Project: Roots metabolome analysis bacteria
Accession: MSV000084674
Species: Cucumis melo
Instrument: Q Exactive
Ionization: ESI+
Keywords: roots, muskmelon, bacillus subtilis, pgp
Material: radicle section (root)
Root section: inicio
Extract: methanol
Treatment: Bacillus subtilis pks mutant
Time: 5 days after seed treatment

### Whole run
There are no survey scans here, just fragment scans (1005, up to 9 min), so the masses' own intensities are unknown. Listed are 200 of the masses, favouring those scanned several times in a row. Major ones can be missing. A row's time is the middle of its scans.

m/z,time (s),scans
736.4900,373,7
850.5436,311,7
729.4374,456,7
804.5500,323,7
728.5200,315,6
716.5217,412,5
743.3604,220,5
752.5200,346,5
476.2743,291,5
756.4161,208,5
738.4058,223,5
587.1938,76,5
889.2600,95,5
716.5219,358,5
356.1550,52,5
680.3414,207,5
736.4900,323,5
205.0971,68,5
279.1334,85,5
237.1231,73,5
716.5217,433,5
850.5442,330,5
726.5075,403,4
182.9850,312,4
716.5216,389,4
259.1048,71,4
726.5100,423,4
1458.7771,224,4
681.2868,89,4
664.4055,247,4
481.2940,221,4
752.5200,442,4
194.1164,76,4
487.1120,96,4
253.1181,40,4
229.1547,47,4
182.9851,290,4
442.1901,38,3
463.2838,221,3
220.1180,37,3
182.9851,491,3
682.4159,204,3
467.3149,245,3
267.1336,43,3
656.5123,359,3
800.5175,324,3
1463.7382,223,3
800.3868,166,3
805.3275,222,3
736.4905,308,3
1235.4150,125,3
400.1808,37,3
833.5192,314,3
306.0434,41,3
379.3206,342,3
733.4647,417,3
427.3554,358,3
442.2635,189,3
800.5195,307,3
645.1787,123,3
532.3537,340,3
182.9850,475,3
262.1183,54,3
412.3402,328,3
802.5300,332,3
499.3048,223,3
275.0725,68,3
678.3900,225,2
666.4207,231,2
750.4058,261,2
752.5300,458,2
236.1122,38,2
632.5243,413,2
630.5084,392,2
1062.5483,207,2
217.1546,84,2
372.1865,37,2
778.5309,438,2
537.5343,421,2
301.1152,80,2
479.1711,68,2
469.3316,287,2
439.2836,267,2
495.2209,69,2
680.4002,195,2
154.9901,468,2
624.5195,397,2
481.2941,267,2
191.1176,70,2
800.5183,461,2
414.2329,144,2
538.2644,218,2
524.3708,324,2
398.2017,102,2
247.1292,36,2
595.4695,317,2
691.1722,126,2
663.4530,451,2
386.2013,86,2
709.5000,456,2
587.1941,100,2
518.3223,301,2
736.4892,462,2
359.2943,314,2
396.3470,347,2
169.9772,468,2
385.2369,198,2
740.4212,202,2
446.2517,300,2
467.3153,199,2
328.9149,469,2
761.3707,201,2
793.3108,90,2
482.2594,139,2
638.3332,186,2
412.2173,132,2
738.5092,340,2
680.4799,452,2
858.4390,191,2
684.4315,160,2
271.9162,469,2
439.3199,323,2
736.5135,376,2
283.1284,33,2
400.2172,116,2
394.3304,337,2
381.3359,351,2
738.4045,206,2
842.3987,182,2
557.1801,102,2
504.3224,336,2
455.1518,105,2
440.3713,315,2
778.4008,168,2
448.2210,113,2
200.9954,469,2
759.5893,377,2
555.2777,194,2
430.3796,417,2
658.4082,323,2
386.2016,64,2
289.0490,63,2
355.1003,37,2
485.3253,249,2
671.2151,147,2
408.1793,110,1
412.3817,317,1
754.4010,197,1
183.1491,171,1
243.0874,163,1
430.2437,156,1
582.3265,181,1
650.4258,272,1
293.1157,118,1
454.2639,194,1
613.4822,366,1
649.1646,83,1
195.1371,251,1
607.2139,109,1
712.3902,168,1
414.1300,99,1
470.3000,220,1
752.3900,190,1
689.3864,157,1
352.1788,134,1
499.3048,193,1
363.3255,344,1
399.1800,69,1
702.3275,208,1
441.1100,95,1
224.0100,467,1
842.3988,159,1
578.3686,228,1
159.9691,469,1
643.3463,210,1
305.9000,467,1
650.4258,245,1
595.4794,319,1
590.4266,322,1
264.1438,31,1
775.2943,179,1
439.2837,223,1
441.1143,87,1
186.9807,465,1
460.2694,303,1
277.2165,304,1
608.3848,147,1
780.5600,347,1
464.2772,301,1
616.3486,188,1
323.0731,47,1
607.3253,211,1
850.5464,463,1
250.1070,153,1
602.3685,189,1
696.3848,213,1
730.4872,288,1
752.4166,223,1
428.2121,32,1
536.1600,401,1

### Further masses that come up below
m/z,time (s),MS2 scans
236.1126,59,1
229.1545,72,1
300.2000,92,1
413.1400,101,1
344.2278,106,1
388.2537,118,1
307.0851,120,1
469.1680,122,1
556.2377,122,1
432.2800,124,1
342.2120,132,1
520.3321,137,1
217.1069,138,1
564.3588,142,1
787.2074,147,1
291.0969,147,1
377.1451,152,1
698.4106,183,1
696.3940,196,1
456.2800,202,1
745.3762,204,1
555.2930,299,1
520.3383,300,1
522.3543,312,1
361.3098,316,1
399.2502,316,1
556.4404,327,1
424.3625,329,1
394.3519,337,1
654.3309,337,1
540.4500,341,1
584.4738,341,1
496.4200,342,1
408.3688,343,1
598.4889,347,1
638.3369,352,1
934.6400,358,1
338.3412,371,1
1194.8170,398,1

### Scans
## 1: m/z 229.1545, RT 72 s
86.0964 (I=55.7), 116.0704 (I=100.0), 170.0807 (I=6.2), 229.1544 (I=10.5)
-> Tentatively H-Ile-Pro-OH, CCC(C)C(N)C(=O)N1CCCC1C(=O)O or a related isomer (C11H20N2O3, [M+H]+). Estimated probability 0.53.
Assigned peaks:
  86.0964 C5H12N+
  116.0704 C5H10NO2+
  170.0807 C8H12NO3+ (loss of C3H9N)
  229.1544 precursor
Possible structures for C11H20N2O3 [M+H]+ (probability):
  43% H-Ile-Pro-OH, CCC(C)C(N)C(=O)N1CCCC1C(=O)O
  27% Leucylproline, CC(C)CC(N)C(=O)N1CCCC1C(=O)O
  30% none of these

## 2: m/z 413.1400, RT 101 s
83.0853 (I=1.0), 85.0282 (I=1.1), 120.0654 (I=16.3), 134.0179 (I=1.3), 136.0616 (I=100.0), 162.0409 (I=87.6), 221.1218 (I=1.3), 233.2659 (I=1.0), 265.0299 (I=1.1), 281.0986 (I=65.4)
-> Likely N6-Threonylcarbamoyladenosine, CC(O)C(NC(=O)Nc1ncnc2c1ncn2C1OC(CO)C(O)C1O)C(=O)O (C15H20N6O8, [M+H]+). Estimated probability 0.76. Likely class: Purine nucleosides.
Assigned peaks:
  120.0654 C4H10NO3+ (*NC(C(=O)O)C(C)O)
  136.0616 C5H6N5+ protonated adenine
  162.0409 C6H4N5O+
  281.0986 C10H13N6O4+ (*n1cnc2c(NC(=O)NC(C(=O)O)C(C)O)ncnc21)
Possible structures for C15H20N6O8 [M+H]+ (probability):
  76% N6-Threonylcarbamoyladenosine, CC(O)C(NC(=O)Nc1ncnc2c1ncn2C1OC(CO)C(O)C1O)C(=O)O
  24% none of these

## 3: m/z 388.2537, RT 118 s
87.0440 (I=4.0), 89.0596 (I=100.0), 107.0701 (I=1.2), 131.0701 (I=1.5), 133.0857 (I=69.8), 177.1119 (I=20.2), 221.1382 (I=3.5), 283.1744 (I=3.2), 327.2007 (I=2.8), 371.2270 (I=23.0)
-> Octaethylene glycol, OCCOCCOCCOCCOCCOCCOCCOCCO; C16H34O9, [M+NH4]+. No standard was run. Estimated probability 0.91. Likely class: Organooxygen compounds.
Assigned peaks:
  87.0440 C4H7O2+
  89.0596 C4H9O2+ (*CCOCCO)
  133.0857 C6H13O3+ (*CCOCCOCCO)
  177.1119 C8H17O4+ (*CCOCCOCCOCCO)
  371.2270 C16H35O9+ (loss of NH3)
Possible structures for C16H34O9 [M+NH4]+ (probability):
  91% Octaethylene glycol, OCCOCCOCCOCCOCCOCCOCCOCCO
  9% none of these

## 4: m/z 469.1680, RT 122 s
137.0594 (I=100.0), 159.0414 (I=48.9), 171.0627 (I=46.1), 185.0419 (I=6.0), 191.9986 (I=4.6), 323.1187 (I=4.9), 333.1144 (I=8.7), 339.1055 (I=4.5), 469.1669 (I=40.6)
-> [M+Na]+ of C20H30O11; probably CCC(C)(O)C(O)C(=O)OCc1ccc(OC2OC(CO)C(O)C(O)C2O)c(OC)c1 or a near isomer. Estimated probability 0.75. Likely class: Organooxygen compounds.
Assigned peaks:
  137.0594 C8H9O2+
  159.0414 C8H8NaO2+
  171.0627 C6H12NaO4+
  185.0419 C6H10NaO5+
  333.1144 C12H22NaO9+
  469.1669 precursor
Possible structures for C20H30O11 [M+Na]+ (probability):
  23% CCC(C)(O)C(O)C(=O)OCc1ccc(OC2OC(CO)C(O)C(O)C2O)c(OC)c1
  77% none of these

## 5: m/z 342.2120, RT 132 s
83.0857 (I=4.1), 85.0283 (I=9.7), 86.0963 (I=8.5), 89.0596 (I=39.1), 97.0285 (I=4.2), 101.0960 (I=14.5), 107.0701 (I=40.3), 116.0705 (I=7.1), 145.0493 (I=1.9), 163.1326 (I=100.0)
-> [M+NH4]+ of C14H28O8; probably CCCCOCCOCCOC1OC(CO)C(O)C(O)C1O or a near isomer. Estimated probability 0.74. Likely class: Organooxygen compounds.
Assigned peaks:
  83.0857 C6H11+
  85.0283 C4H5O2+
  89.0596 C4H9O2+
  97.0285 C5H5O2+
  101.0960 C6H13O+
  107.0701 C4H11O3+
  163.1326 C8H19O3+

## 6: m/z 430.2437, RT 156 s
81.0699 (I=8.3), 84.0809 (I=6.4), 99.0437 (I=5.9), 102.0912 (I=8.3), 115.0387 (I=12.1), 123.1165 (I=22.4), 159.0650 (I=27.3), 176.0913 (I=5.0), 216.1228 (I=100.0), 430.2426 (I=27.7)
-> Likely COC(=O)CCC(=O)OCCN1C(C)(C)CC(OC(=O)CCC(=O)OC)CC1(C)C (C21H35NO8, [M+H]+). Estimated probability 0.78. Likely class: Carboxylic acids and derivatives.
Assigned peaks:
  81.0699 C6H9+
  84.0809 C5H10N+ tetrahydropyridinium (piperidine type)
  99.0437 C5H7O2+
  102.0912 C5H12NO+
  115.0387 C5H7O3+ (*C(=O)CCC(=O)OC)
  123.1165 C9H15+
  159.0650 C7H11O4+ (*CCOC(=O)CCC(=O)OC)
  176.0913 C7H14NO4+
  216.1228 C10H18NO4+
  430.2426 precursor
Possible structures for C21H35NO8 [M+H]+ (probability):
  78% COC(=O)CCC(=O)OCCN1C(C)(C)CC(OC(=O)CCC(=O)OC)CC1(C)C
  22% none of these

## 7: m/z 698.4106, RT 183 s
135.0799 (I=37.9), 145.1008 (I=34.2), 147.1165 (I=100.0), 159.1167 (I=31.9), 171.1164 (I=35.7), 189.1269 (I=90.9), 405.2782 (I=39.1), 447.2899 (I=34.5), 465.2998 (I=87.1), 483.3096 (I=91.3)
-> Tentatively CC(C)(O)CCC(=O)C(C)(O)C1C(O)CC2(C)C3CC=C4C(CC(OC5OC(CO)C(O)C(O)C5O)C(=O)C4(C)C)C3(C)C(=O)CC12C or a related isomer (C36H56O12, [M+NH4]+). Estimated probability 0.51.
Assigned peaks:
  135.0799 C9H11O+
  145.1008 C11H13+
  147.1165 C11H15+
  159.1167 C12H15+
  171.1164 C13H15+
  189.1269 C13H17O+
Possible structures for C36H56O12 [M+NH4]+ (probability):
  12% CC(C)(O)CCC(=O)C(C)(O)C1C(O)CC2(C)C3CC=C4C(CC(OC5OC(CO)C(O)C(O)C5O)C(=O)C4(C)C)C3(C)C(=O)CC12C
  3% CC1(C)C(=O)C(OC2OC(CO)C(O)C(O)C2O)CC2C1=CCC1C2(C)C(=O)CC2(C)C(C3(C)OC(C(C)(C)O)CC3O)C(O)CC12C
  85% none of these

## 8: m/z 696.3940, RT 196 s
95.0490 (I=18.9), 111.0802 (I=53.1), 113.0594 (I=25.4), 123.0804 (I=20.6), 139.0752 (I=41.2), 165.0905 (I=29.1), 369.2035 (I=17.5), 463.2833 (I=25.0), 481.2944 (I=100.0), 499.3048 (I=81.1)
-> Level 3: C36H54O12 | [M+NH4]+ | arvenin III or isomer | CC12CC(=O)C3(C)C4CC(OC5OC(CO)C(O)C(O)C5O)C(=O)C(C)(C)C4=CCC3C1(C)CC(O)C2C(C)(O)C(=O)C=CC(C)(C)O.
Assigned peaks:
  95.0490 C6H7O+
  111.0802 C7H11O+
  113.0594 C6H9O2+
  123.0804 C8H11O+
  139.0752 C8H11O2+
  499.3048 C30H43O6+

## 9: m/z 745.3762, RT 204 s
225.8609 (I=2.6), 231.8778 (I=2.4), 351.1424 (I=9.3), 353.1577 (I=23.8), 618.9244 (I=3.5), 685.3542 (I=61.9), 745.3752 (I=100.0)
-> Tentatively CC(=O)OC(C)(C)C=CC(=O)C(C)(O)C1C(O)CC2(C)C3CC=C4C(CC(OC5OC(CO)C(O)C(O)C5O)C(O)C4(C)C)C3(C)C(=O)CC12C or a related isomer (C38H58O13, [M+Na]+). Estimated probability 0.51. Likely class: Steroids and steroid derivatives.
Assigned peaks:
  685.3542 C36H54NaO11+ (loss of C2H4O2)
  745.3752 precursor
Possible structures for C38H58O13 [M+Na]+ (probability):
  37% CC(=O)OC(C)(C)C=CC(=O)C(C)(O)C1C(O)CC2(C)C3CC=C4C(CC(OC5OC(CO)C(O)C(O)C5O)C(O)C4(C)C)C3(C)C(=O)CC12C
  4% CC(=O)OC(C)(C)C=CC(=O)C(C)(O)C1C(O)CC2(C)C3CC=C4C(CC(O)C(OC5OC(CO)C(O)C(O)C5O)C4(C)C)C3(C)C(=O)CC12C (in silico)
  59% none of these

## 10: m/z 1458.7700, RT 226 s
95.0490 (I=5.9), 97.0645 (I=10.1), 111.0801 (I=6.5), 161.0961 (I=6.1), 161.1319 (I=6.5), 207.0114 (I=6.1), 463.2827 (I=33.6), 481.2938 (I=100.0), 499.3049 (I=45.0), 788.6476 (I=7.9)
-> [2M+NH4]+ of C38H56O13; probably Cucurbitacin B 2-O-beta-D-glucoside, CC(=O)OC(C)(C)C=CC(=O)C(C)(O)C1C(O)CC2(C)C3CC=C4C(CC(OC5OC(CO)C(O)C(O)C5O)C(=O)C4(C)C)C3(C)C(=O)CC12C or a near isomer. Another ion of the same compound would help confirm this. Estimated probability 0.72.
Assigned peaks:
  95.0490 C6H7O+
  97.0645 C6H9O+
  111.0801 C7H11O+
  161.0961 C11H13O+
  161.1319 C12H17+
  463.2827 C30H39O4+
  481.2938 C30H41O5+
  499.3049 C30H43O6+

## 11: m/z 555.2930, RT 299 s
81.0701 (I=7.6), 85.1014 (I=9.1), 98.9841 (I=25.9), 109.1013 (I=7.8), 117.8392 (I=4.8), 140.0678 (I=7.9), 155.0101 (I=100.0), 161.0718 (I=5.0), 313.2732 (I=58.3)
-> Tentatively the lipid LPI 16:0 (C25H49O12P, [M+H-H2O]+). Estimated probability 0.63.
Assigned peaks:
  81.0701 C6H9+
  85.1014 C6H13+
  98.9841 H4O4P+
  109.1013 C8H13+
  155.0101 C3H8O5P+
  313.2732 C19H37O3+

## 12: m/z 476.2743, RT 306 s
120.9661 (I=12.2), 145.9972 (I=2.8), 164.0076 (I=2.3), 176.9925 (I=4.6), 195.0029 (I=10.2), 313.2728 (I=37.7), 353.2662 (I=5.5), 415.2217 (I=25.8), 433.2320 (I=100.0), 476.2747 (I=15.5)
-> [M+Na]+ of LPE 16:0, C21H44NO7P; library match, given at the level the spectrum supports.
Assigned peaks:
  145.9972 C2H6NNaO3P+
  164.0076 C2H8NNaO4P+
  176.9925 C3H7NaO5P+
  195.0029 C3H9NaO6P+
  313.2728 C19H37O3+
  353.2662 C19H38NaO4+
  415.2217 C19H37NaO6P+ (loss of C2H7NO)
  433.2320 C19H39NaO7P+ (loss of C2H5N)
  476.2747 precursor

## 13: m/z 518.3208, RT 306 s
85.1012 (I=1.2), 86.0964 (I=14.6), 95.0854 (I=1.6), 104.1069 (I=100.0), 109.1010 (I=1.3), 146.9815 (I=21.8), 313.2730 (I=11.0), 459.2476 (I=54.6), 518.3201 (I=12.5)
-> [M+Na]+ of LPC 16:0, C24H50NO7P; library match, given at the level the spectrum supports.
Assigned peaks:
  85.1012 C6H13+
  86.0964 C5H12N+
  95.0854 C7H11+
  104.1069 C5H14NO+
  109.1010 C8H13+
  146.9815 C2H5NaO4P+
  313.2730 C19H37O3+
  459.2476 C21H41NaO7P+ (loss of C3H9N)
  518.3201 precursor

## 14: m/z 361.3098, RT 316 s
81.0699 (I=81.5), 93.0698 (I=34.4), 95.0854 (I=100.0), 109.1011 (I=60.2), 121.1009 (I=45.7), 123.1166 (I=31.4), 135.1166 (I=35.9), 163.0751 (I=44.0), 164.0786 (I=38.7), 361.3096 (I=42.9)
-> Tentatively the lipid FA 24:3;O (C24H42O3, [M+H-H2O]+). Estimated probability 0.58.
Assigned peaks:
  81.0699 C6H9+
  93.0698 C7H9+
  95.0854 C7H11+
  109.1011 C8H13+
  121.1009 C9H13+
  123.1166 C9H15+
  135.1166 C10H15+
  163.0751 C10H11O2+
  361.3096 precursor

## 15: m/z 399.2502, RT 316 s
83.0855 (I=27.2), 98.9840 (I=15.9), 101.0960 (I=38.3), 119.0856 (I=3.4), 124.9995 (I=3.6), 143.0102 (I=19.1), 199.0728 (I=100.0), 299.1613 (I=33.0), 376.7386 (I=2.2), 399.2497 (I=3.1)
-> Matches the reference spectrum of Tri(butoxyethyl)phosphate. Formula C18H39O7P, ion [M+H]+, structure C(CCC)OCCOP(=O)(OCCOCCCC)OCCOCCCC. Belongs to Organic phosphoric acids and derivatives.
Assigned peaks:
  83.0855 C6H11+
  98.9840 H4O4P+
  101.0960 C6H13O+ (*CCOCCCC)
  124.9995 C2H6O4P+
  143.0102 C2H8O5P+
  199.0728 C6H16O5P+
  299.1613 C12H28O6P+ (*OP(=O)(OCCOCCCC)OCCOCCCC)
  399.2497 precursor

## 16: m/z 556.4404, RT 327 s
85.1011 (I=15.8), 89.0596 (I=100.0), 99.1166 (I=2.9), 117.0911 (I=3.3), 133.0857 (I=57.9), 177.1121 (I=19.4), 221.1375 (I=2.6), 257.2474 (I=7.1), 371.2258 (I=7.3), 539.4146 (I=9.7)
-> Tentatively Octaethylene glycol monododecyl ether, CCCCCCCCCCCCOCCOCCOCCOCCOCCOCCOCCOCCO or a related isomer (C28H58O9, [M+NH4]+). Estimated probability 0.58. Likely class: Organooxygen compounds.
Assigned peaks:
  85.1011 C6H13+
  89.0596 C4H9O2+
  133.0857 C6H13O3+
  177.1121 C8H17O4+
  257.2474 C16H33O2+
  371.2258 C16H35O9+
  539.4146 C28H59O9+ (loss of NH3)

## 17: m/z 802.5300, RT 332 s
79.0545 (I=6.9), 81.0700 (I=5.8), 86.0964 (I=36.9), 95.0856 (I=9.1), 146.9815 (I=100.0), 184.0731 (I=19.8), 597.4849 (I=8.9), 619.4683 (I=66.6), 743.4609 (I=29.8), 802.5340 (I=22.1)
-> Lipid PC 36:5 (C44H78NO8P, [M+Na]+); chains and positions are not fixed. Estimated probability 0.94.
Assigned peaks:
  79.0545 C6H7+
  81.0700 C6H9+
  86.0964 C5H12N+
  95.0856 C7H11+
  146.9815 C2H5NaO4P+
  743.4609 C41H69NaO8P+ (loss of C3H9N)
  802.5340 precursor

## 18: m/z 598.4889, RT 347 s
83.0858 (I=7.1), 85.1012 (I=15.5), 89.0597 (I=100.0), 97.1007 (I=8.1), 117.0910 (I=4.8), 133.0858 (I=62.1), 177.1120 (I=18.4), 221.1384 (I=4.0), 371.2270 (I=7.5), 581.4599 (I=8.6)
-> Tentatively CCCCCCCCCCCCCCCOCCOCCOCCOCCOCCOCCOCCOCCO or a related isomer (C31H64O9, [M+NH4]+). Estimated probability 0.68.
Assigned peaks:
  83.0858 C6H11+
  85.1012 C6H13+
  97.1007 C7H13+
  117.0910 C6H13O2+
  371.2270 C16H35O9+
  581.4599 C31H65O9+ (loss of NH3)

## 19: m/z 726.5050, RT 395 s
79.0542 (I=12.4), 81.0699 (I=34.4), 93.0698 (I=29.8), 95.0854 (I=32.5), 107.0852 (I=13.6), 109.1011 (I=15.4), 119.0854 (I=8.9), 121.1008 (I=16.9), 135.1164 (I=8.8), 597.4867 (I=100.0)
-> Tentatively CCC=CCC=CCC=CCCCCCCCC(=O)OC(COC(=O)CCCCCCCC=CCC=CCCCCC)COP(=O)(O)OC or a related isomer (C40H69O8P, [M+NH4]+). Estimated probability 0.66. Likely class: Glycerophospholipids.
Assigned peaks:
  79.0542 C6H7+
  81.0699 C6H9+
  93.0698 C7H9+
  95.0854 C7H11+
  107.0852 C8H11+
  109.1011 C8H13+
  119.0854 C9H11+
  121.1008 C9H13+
  135.1164 C10H15+

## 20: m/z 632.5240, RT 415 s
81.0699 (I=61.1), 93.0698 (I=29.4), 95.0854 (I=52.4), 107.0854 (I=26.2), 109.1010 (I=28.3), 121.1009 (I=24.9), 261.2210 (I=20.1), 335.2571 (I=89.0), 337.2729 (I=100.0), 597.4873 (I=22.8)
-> Level 3: DG 18:2_18:3 | C39H66O5 | [M+NH4]+.
Assigned peaks:
  81.0699 C6H9+
  93.0698 C7H9+
  95.0854 C7H11+
  107.0854 C8H11+
  109.1010 C8H13+
  121.1009 C9H13+
  261.2210 C18H29O+
  335.2571 C21H35O3+
  337.2729 C21H37O3+
  597.4873 C39H65O4+ (loss of H2O + NH3)

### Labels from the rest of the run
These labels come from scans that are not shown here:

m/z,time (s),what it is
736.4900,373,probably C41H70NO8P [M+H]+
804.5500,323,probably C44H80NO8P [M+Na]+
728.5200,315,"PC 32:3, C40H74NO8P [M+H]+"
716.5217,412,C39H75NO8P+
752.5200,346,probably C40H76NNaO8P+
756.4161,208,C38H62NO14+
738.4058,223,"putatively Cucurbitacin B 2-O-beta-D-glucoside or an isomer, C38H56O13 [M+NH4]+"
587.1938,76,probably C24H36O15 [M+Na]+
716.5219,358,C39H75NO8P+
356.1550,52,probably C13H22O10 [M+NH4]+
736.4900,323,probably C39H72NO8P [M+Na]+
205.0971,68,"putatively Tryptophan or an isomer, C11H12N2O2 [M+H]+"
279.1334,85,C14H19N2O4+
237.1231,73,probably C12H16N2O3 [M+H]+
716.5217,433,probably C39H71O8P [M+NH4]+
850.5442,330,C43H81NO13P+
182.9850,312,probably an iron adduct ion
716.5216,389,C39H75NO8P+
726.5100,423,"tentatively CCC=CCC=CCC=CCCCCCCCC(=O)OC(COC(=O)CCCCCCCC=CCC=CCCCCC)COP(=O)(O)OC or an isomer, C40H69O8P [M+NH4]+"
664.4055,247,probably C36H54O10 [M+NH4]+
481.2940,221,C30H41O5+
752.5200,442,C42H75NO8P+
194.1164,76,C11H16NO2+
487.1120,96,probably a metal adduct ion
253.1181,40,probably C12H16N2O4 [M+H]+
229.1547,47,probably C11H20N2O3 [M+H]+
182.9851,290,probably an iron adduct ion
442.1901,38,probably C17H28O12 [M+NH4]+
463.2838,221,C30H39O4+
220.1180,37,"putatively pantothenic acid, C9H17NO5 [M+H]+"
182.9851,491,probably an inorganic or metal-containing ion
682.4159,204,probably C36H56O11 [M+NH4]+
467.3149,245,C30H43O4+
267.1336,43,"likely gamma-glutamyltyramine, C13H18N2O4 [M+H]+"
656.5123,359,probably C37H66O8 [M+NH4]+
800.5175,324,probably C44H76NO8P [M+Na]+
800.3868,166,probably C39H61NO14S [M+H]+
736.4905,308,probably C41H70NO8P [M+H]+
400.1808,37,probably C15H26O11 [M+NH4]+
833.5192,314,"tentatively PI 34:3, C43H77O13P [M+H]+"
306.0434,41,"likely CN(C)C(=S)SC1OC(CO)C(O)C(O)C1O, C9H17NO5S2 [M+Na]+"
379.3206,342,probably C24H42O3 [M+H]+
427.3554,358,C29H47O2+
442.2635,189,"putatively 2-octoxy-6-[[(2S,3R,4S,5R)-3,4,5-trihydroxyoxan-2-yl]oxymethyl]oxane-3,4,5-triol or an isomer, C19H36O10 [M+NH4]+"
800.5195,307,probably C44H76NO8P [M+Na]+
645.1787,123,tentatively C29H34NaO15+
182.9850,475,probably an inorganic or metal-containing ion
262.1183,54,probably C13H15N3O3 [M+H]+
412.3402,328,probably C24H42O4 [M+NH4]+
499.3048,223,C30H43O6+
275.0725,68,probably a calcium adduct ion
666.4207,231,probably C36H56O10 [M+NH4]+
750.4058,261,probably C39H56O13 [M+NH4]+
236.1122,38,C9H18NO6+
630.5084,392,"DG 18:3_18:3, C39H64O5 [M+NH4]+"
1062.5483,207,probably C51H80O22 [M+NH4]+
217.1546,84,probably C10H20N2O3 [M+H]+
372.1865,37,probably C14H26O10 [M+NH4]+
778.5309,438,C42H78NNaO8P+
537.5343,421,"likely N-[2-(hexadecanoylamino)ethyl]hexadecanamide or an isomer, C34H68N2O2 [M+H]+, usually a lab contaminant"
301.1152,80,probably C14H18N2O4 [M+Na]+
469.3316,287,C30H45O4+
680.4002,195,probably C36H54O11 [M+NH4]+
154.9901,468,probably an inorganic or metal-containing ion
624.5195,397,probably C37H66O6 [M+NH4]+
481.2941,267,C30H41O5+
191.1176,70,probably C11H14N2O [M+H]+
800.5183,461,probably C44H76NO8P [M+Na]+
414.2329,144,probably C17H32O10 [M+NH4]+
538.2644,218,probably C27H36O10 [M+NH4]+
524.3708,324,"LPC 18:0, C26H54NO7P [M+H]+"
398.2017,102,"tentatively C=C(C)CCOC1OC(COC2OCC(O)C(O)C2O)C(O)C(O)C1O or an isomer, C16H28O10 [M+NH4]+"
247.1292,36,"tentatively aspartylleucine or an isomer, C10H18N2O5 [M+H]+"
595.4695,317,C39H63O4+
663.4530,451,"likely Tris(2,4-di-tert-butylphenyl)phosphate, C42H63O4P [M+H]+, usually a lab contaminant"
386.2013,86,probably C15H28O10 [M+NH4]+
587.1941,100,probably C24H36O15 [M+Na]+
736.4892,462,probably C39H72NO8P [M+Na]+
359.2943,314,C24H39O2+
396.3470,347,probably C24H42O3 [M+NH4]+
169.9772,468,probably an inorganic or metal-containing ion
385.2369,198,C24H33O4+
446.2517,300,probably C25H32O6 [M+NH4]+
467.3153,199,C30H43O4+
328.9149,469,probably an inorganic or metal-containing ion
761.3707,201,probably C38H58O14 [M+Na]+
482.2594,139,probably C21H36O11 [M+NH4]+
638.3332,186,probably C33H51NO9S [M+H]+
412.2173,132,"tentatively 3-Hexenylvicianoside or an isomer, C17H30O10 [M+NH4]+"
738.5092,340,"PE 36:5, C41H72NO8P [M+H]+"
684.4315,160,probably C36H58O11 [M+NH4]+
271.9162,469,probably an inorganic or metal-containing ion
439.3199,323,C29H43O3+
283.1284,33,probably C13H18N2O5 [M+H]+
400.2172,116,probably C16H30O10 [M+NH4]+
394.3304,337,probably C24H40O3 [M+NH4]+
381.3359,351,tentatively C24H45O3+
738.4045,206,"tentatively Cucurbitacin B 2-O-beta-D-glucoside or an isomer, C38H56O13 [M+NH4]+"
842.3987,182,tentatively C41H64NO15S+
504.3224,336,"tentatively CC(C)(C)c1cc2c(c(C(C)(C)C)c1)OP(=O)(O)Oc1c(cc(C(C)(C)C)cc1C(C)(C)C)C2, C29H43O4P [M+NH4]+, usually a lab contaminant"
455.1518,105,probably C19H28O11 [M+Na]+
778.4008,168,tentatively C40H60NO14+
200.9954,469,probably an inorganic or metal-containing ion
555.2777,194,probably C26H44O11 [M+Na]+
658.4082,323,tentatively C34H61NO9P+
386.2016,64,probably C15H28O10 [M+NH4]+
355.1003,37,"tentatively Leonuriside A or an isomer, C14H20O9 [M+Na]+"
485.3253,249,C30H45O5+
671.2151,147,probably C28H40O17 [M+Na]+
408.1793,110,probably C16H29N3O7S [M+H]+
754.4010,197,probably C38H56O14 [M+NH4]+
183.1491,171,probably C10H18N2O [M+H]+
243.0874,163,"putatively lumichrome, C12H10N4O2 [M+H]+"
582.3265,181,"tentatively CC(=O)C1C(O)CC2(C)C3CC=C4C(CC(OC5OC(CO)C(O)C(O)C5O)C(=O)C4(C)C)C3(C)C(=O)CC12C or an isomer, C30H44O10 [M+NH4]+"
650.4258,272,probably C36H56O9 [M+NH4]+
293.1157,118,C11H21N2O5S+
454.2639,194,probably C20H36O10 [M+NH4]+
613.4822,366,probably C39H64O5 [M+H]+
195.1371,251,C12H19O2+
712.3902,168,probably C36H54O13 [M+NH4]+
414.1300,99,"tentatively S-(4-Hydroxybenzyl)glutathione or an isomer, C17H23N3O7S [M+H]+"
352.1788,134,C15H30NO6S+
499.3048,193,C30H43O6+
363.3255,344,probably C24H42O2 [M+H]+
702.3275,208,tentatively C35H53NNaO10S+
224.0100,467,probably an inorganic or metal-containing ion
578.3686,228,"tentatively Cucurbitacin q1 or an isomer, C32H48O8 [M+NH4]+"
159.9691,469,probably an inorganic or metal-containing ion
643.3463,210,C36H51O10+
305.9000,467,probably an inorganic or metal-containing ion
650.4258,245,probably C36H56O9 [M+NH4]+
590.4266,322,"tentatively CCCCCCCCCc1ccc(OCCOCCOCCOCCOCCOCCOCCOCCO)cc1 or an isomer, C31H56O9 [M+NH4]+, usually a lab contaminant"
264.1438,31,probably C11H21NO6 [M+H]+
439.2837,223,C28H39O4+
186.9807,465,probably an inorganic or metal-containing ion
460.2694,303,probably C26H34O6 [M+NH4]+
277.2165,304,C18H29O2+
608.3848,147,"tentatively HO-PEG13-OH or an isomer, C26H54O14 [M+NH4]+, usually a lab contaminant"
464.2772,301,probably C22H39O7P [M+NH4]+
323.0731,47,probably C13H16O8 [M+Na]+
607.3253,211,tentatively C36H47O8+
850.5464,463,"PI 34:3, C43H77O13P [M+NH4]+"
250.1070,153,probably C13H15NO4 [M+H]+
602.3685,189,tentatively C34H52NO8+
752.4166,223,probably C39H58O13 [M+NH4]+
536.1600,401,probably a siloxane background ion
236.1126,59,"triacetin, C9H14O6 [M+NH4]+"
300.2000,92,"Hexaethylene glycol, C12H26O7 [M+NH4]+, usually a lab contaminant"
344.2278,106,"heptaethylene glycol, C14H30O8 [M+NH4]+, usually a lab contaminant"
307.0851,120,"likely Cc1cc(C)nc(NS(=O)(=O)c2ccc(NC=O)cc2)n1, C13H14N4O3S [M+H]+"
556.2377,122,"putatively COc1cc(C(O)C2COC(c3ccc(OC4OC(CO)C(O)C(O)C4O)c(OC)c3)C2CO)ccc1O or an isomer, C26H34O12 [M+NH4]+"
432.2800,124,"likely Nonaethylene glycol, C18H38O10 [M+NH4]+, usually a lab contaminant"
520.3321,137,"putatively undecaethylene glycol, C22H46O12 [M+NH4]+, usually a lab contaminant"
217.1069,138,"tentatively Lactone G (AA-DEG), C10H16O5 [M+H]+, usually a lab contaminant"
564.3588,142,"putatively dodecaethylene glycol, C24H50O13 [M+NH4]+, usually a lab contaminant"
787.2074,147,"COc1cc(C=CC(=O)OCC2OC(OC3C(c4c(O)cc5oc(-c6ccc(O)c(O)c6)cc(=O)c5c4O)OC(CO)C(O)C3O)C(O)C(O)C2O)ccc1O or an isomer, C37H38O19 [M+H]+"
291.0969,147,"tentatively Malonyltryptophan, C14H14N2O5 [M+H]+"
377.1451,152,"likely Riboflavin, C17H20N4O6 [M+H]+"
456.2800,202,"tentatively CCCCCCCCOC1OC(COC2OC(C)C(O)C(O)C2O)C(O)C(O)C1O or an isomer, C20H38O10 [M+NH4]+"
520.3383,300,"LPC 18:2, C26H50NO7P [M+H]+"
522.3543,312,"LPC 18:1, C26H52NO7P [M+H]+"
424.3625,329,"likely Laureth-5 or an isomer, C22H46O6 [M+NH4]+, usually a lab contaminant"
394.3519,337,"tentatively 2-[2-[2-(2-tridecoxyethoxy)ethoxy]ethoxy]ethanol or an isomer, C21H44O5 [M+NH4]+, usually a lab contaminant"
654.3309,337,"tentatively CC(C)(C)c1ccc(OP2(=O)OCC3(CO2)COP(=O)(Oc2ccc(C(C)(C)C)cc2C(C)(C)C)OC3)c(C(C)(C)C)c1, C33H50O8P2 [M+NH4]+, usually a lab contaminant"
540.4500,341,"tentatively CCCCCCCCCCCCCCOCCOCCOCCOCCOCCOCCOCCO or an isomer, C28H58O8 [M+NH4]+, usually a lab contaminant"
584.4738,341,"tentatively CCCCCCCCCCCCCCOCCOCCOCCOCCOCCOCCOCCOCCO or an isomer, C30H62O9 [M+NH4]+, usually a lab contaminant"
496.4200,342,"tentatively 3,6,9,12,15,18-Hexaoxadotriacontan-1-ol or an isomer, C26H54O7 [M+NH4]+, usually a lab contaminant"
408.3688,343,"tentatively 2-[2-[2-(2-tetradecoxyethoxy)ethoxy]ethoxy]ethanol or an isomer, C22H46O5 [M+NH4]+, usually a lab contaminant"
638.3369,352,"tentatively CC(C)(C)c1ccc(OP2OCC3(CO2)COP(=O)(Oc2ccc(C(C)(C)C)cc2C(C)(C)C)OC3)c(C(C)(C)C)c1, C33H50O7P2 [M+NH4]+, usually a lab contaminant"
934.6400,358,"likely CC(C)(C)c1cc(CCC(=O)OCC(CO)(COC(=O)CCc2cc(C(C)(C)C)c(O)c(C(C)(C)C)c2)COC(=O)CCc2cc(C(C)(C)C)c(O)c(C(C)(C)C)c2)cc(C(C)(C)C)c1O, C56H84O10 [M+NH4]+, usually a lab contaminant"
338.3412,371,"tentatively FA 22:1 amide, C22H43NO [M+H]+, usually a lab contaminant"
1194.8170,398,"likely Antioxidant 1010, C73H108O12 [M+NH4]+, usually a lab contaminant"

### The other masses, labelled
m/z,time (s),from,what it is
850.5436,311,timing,probably [M+NH4]+ of the molecule that gives 833.5192 (tentatively PI 34:3)
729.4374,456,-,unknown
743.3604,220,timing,probably [M+Na]+ of the molecule that gives 738.4058 (putatively Cucurbitacin B 2-O-beta-D-glucoside or an isomer)
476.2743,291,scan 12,"putatively LPE 16:0, C21H44NO7P [M+Na]+"
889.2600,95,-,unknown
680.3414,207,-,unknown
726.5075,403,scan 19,"tentatively CCC=CCC=CCC=CCCCCCCCC(=O)OC(COC(=O)CCCCCCCC=CCC=CCCCCC)COP(=O)(O)OC or an isomer, C40H69O8P [M+NH4]+"
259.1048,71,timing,probably [M+Na]+ of the molecule that gives 237.1231 (C12H16N2O3)
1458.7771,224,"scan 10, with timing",probably [2M+NH4]+ of the molecule that gives 738.4058 (putatively Cucurbitacin B 2-O-beta-D-glucoside or an isomer)
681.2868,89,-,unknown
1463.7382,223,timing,probably [2M+Na]+ of the molecule that gives 738.4058 (putatively Cucurbitacin B 2-O-beta-D-glucoside or an isomer)
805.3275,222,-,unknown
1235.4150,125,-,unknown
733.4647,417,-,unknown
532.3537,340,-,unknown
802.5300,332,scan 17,"PC 36:5, C44H78NO8P [M+Na]+"
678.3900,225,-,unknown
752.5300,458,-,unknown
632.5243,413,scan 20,"DG 18:2_18:3, C39H66O5 [M+NH4]+"
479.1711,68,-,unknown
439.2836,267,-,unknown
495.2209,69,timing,probably [2M+Na]+ of the molecule that gives 237.1231 (C12H16N2O3)
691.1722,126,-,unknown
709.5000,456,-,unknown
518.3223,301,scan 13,"putatively LPC 16:0, C24H50NO7P [M+Na]+"
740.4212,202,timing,probably [M+NH4]+ of the molecule that gives 745.3762 (C38H58O13)
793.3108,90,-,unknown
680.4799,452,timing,"probably [M+NH4]+ of the molecule that gives 663.4530 (likely Tris(2,4-di-tert-butylphenyl)phosphate), usually a lab contaminant"
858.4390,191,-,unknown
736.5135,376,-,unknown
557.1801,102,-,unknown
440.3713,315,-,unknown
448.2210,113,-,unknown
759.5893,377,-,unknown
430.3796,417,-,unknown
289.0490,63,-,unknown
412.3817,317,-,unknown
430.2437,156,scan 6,"likely COC(=O)CCC(=O)OCCN1C(C)(C)CC(OC(=O)CCC(=O)OC)CC1(C)C, C21H35NO8 [M+H]+, usually a lab contaminant"
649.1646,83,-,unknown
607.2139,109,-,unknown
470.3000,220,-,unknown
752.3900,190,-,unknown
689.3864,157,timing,probably [M+Na]+ of the molecule that gives 684.4315 (C36H58O11)
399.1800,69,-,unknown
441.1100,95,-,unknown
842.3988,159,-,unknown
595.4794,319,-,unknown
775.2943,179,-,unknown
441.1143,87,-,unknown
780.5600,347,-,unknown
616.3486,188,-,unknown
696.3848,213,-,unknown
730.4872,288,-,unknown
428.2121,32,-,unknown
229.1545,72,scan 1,"tentatively H-Ile-Pro-OH or an isomer, C11H20N2O3 [M+H]+"
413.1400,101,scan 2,"likely N6-Threonylcarbamoyladenosine, C15H20N6O8 [M+H]+"
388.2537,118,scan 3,"Octaethylene glycol, C16H34O9 [M+NH4]+, usually a lab contaminant"
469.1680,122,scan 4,"likely CCC(C)(O)C(O)C(=O)OCc1ccc(OC2OC(CO)C(O)C(O)C2O)c(OC)c1 or an isomer, C20H30O11 [M+Na]+"
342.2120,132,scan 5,"likely CCCCOCCOCCOC1OC(CO)C(O)C(O)C1O or an isomer, C14H28O8 [M+NH4]+, usually a lab contaminant"
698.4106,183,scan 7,"tentatively CC(C)(O)CCC(=O)C(C)(O)C1C(O)CC2(C)C3CC=C4C(CC(OC5OC(CO)C(O)C(O)C5O)C(=O)C4(C)C)C3(C)C(=O)CC12C or an isomer, C36H56O12 [M+NH4]+"
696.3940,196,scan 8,"tentatively arvenin III or an isomer, C36H54O12 [M+NH4]+"
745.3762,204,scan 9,"tentatively CC(=O)OC(C)(C)C=CC(=O)C(C)(O)C1C(O)CC2(C)C3CC=C4C(CC(OC5OC(CO)C(O)C(O)C5O)C(O)C4(C)C)C3(C)C(=O)CC12C or an isomer, C38H58O13 [M+Na]+"
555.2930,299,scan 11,"tentatively LPI 16:0, C25H49O12P [M+H-H2O]+"
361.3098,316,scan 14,"tentatively FA 24:3;O, C24H42O3 [M+H-H2O]+"
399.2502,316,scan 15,"putatively Tri(butoxyethyl)phosphate, C18H39O7P [M+H]+, usually a lab contaminant"
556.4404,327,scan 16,"tentatively Octaethylene glycol monododecyl ether or an isomer, C28H58O9 [M+NH4]+, usually a lab contaminant"
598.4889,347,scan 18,"tentatively CCCCCCCCCCCCCCCOCCOCCOCCOCCOCCOCCOCCOCCO or an isomer, C31H64O9 [M+NH4]+, usually a lab contaminant"

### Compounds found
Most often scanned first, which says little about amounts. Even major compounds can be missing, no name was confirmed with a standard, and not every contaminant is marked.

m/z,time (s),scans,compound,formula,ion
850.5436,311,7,tentatively PI 34:3,C43H77O13P,probably [M+NH4]+
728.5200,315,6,PC 32:3,C40H74NO8P,[M+H]+
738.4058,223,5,putatively Cucurbitacin B 2-O-beta-D-glucoside or an isomer,C38H56O13,[M+NH4]+
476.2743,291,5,putatively LPE 16:0,C21H44NO7P,[M+Na]+
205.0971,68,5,putatively Tryptophan or an isomer,C11H12N2O2,[M+H]+
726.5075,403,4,tentatively CCC=CCC=CCC=CCCCCCCCC(=O)OC(COC(=O)CCCCCCCC=CCC=CCCCCC)COP(=O)(O)OC or an isomer,C40H69O8P,[M+NH4]+
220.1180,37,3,putatively pantothenic acid,C9H17NO5,[M+H]+
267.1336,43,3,likely gamma-glutamyltyramine,C13H18N2O4,[M+H]+
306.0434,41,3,likely CN(C)C(=S)SC1OC(CO)C(O)C(O)C1O,C9H17NO5S2,[M+Na]+
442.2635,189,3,"putatively 2-octoxy-6-[[(2S,3R,4S,5R)-3,4,5-trihydroxyoxan-2-yl]oxymethyl]oxane-3,4,5-triol or an isomer",C19H36O10,[M+NH4]+
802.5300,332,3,PC 36:5,C44H78NO8P,[M+Na]+
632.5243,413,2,DG 18:2_18:3,C39H66O5,[M+NH4]+
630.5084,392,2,DG 18:3_18:3,C39H64O5,[M+NH4]+
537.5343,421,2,"likely N-[2-(hexadecanoylamino)ethyl]hexadecanamide or an isomer, usually a lab contaminant",C34H68N2O2,[M+H]+
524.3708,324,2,LPC 18:0,C26H54NO7P,[M+H]+
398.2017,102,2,tentatively C=C(C)CCOC1OC(COC2OCC(O)C(O)C2O)C(O)C(O)C1O or an isomer,C16H28O10,[M+NH4]+
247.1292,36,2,tentatively aspartylleucine or an isomer,C10H18N2O5,[M+H]+
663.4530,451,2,"likely Tris(2,4-di-tert-butylphenyl)phosphate, usually a lab contaminant",C42H63O4P,[M+H]+
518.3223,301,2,putatively LPC 16:0,C24H50NO7P,[M+Na]+
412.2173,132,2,tentatively 3-Hexenylvicianoside or an isomer,C17H30O10,[M+NH4]+
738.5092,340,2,PE 36:5,C41H72NO8P,[M+H]+
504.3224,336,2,"tentatively CC(C)(C)c1cc2c(c(C(C)(C)C)c1)OP(=O)(O)Oc1c(cc(C(C)(C)C)cc1C(C)(C)C)C2, usually a lab contaminant",C29H43O4P,[M+NH4]+
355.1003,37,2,tentatively Leonuriside A or an isomer,C14H20O9,[M+Na]+
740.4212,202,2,tentatively CC(=O)OC(C)(C)C=CC(=O)C(C)(O)C1C(O)CC2(C)C3CC=C4C(CC(OC5OC(CO)C(O)C(O)C5O)C(O)C4(C)C)C3(C)C(=O)CC12C or an isomer,C38H58O13,probably [M+NH4]+
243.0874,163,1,putatively lumichrome,C12H10N4O2,[M+H]+
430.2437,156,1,"likely COC(=O)CCC(=O)OCCN1C(C)(C)CC(OC(=O)CCC(=O)OC)CC1(C)C, usually a lab contaminant",C21H35NO8,[M+H]+
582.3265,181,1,tentatively CC(=O)C1C(O)CC2(C)C3CC=C4C(CC(OC5OC(CO)C(O)C(O)C5O)C(=O)C4(C)C)C3(C)C(=O)CC12C or an isomer,C30H44O10,[M+NH4]+
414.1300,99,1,tentatively S-(4-Hydroxybenzyl)glutathione or an isomer,C17H23N3O7S,[M+H]+
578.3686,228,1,tentatively Cucurbitacin q1 or an isomer,C32H48O8,[M+NH4]+
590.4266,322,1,"tentatively CCCCCCCCCc1ccc(OCCOCCOCCOCCOCCOCCOCCOCCO)cc1 or an isomer, usually a lab contaminant",C31H56O9,[M+NH4]+
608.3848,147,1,"tentatively HO-PEG13-OH or an isomer, usually a lab contaminant",C26H54O14,[M+NH4]+
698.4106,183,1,tentatively CC(C)(O)CCC(=O)C(C)(O)C1C(O)CC2(C)C3CC=C4C(CC(OC5OC(CO)C(O)C(O)C5O)C(=O)C4(C)C)C3(C)C(=O)CC12C or an isomer,C36H56O12,[M+NH4]+
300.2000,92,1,"Hexaethylene glycol, usually a lab contaminant",C12H26O7,[M+NH4]+
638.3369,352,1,"tentatively CC(C)(C)c1ccc(OP2OCC3(CO2)COP(=O)(Oc2ccc(C(C)(C)C)cc2C(C)(C)C)OC3)c(C(C)(C)C)c1, usually a lab contaminant",C33H50O7P2,[M+NH4]+
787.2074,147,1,COc1cc(C=CC(=O)OCC2OC(OC3C(c4c(O)cc5oc(-c6ccc(O)c(O)c6)cc(=O)c5c4O)OC(CO)C(O)C3O)C(O)C(O)C2O)ccc1O or an isomer,C37H38O19,[M+H]+
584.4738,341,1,"tentatively CCCCCCCCCCCCCCOCCOCCOCCOCCOCCOCCOCCOCCO or an isomer, usually a lab contaminant",C30H62O9,[M+NH4]+
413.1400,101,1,likely N6-Threonylcarbamoyladenosine,C15H20N6O8,[M+H]+
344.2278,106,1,"heptaethylene glycol, usually a lab contaminant",C14H30O8,[M+NH4]+
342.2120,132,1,"likely CCCCOCCOCCOC1OC(CO)C(O)C(O)C1O or an isomer, usually a lab contaminant",C14H28O8,[M+NH4]+
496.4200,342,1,"tentatively 3,6,9,12,15,18-Hexaoxadotriacontan-1-ol or an isomer, usually a lab contaminant",C26H54O7,[M+NH4]+
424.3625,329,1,"likely Laureth-5 or an isomer, usually a lab contaminant",C22H46O6,[M+NH4]+
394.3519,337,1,"tentatively 2-[2-[2-(2-tridecoxyethoxy)ethoxy]ethoxy]ethanol or an isomer, usually a lab contaminant",C21H44O5,[M+NH4]+
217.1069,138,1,"tentatively Lactone G (AA-DEG), usually a lab contaminant",C10H16O5,[M+H]+
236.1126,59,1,triacetin,C9H14O6,[M+NH4]+
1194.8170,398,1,"likely Antioxidant 1010, usually a lab contaminant",C73H108O12,[M+NH4]+
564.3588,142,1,"putatively dodecaethylene glycol, usually a lab contaminant",C24H50O13,[M+NH4]+
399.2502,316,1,"putatively Tri(butoxyethyl)phosphate, usually a lab contaminant",C18H39O7P,[M+H]+
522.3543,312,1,LPC 18:1,C26H52NO7P,[M+H]+
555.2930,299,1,tentatively LPI 16:0,C25H49O12P,[M+H-H2O]+
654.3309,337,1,"tentatively CC(C)(C)c1ccc(OP2(=O)OCC3(CO2)COP(=O)(Oc2ccc(C(C)(C)C)cc2C(C)(C)C)OC3)c(C(C)(C)C)c1, usually a lab contaminant",C33H50O8P2,[M+NH4]+
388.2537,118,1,"Octaethylene glycol, usually a lab contaminant",C16H34O9,[M+NH4]+
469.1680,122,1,likely CCC(C)(O)C(O)C(=O)OCc1ccc(OC2OC(CO)C(O)C(O)C2O)c(OC)c1 or an isomer,C20H30O11,[M+Na]+
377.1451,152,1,likely Riboflavin,C17H20N4O6,[M+H]+
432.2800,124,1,"likely Nonaethylene glycol, usually a lab contaminant",C18H38O10,[M+NH4]+
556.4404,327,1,"tentatively Octaethylene glycol monododecyl ether or an isomer, usually a lab contaminant",C28H58O9,[M+NH4]+
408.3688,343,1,"tentatively 2-[2-[2-(2-tetradecoxyethoxy)ethoxy]ethoxy]ethanol or an isomer, usually a lab contaminant",C22H46O5,[M+NH4]+
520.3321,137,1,"putatively undecaethylene glycol, usually a lab contaminant",C22H46O12,[M+NH4]+
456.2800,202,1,tentatively CCCCCCCCOC1OC(COC2OC(C)C(O)C(O)C2O)C(O)C(O)C1O or an isomer,C20H38O10,[M+NH4]+
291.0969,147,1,tentatively Malonyltryptophan,C14H14N2O5,[M+H]+
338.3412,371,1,"tentatively FA 22:1 amide, usually a lab contaminant",C22H43NO,[M+H]+
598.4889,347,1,"tentatively CCCCCCCCCCCCCCCOCCOCCOCCOCCOCCOCCOCCOCCO or an isomer, usually a lab contaminant",C31H64O9,[M+NH4]+
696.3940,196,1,tentatively arvenin III or an isomer,C36H54O12,[M+NH4]+
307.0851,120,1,likely Cc1cc(C)nc(NS(=O)(=O)c2ccc(NC=O)cc2)n1,C13H14N4O3S,[M+H]+
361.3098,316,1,tentatively FA 24:3;O,C24H42O3,[M+H-H2O]+
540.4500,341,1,"tentatively CCCCCCCCCCCCCCOCCOCCOCCOCCOCCOCCOCCO or an isomer, usually a lab contaminant",C28H58O8,[M+NH4]+
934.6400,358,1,"likely CC(C)(C)c1cc(CCC(=O)OCC(CO)(COC(=O)CCc2cc(C(C)(C)C)c(O)c(C(C)(C)C)c2)COC(=O)CCc2cc(C(C)(C)C)c(O)c(C(C)(C)C)c2)cc(C(C)(C)C)c1O, usually a lab contaminant",C56H84O10,[M+NH4]+
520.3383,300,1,LPC 18:2,C26H50NO7P,[M+H]+
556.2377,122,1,putatively COc1cc(C(O)C2COC(c3ccc(OC4OC(CO)C(O)C(O)C4O)c(OC)c3)C2CO)ccc1O or an isomer,C26H34O12,[M+NH4]+
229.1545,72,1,tentatively H-Ile-Pro-OH or an isomer,C11H20N2O3,[M+H]+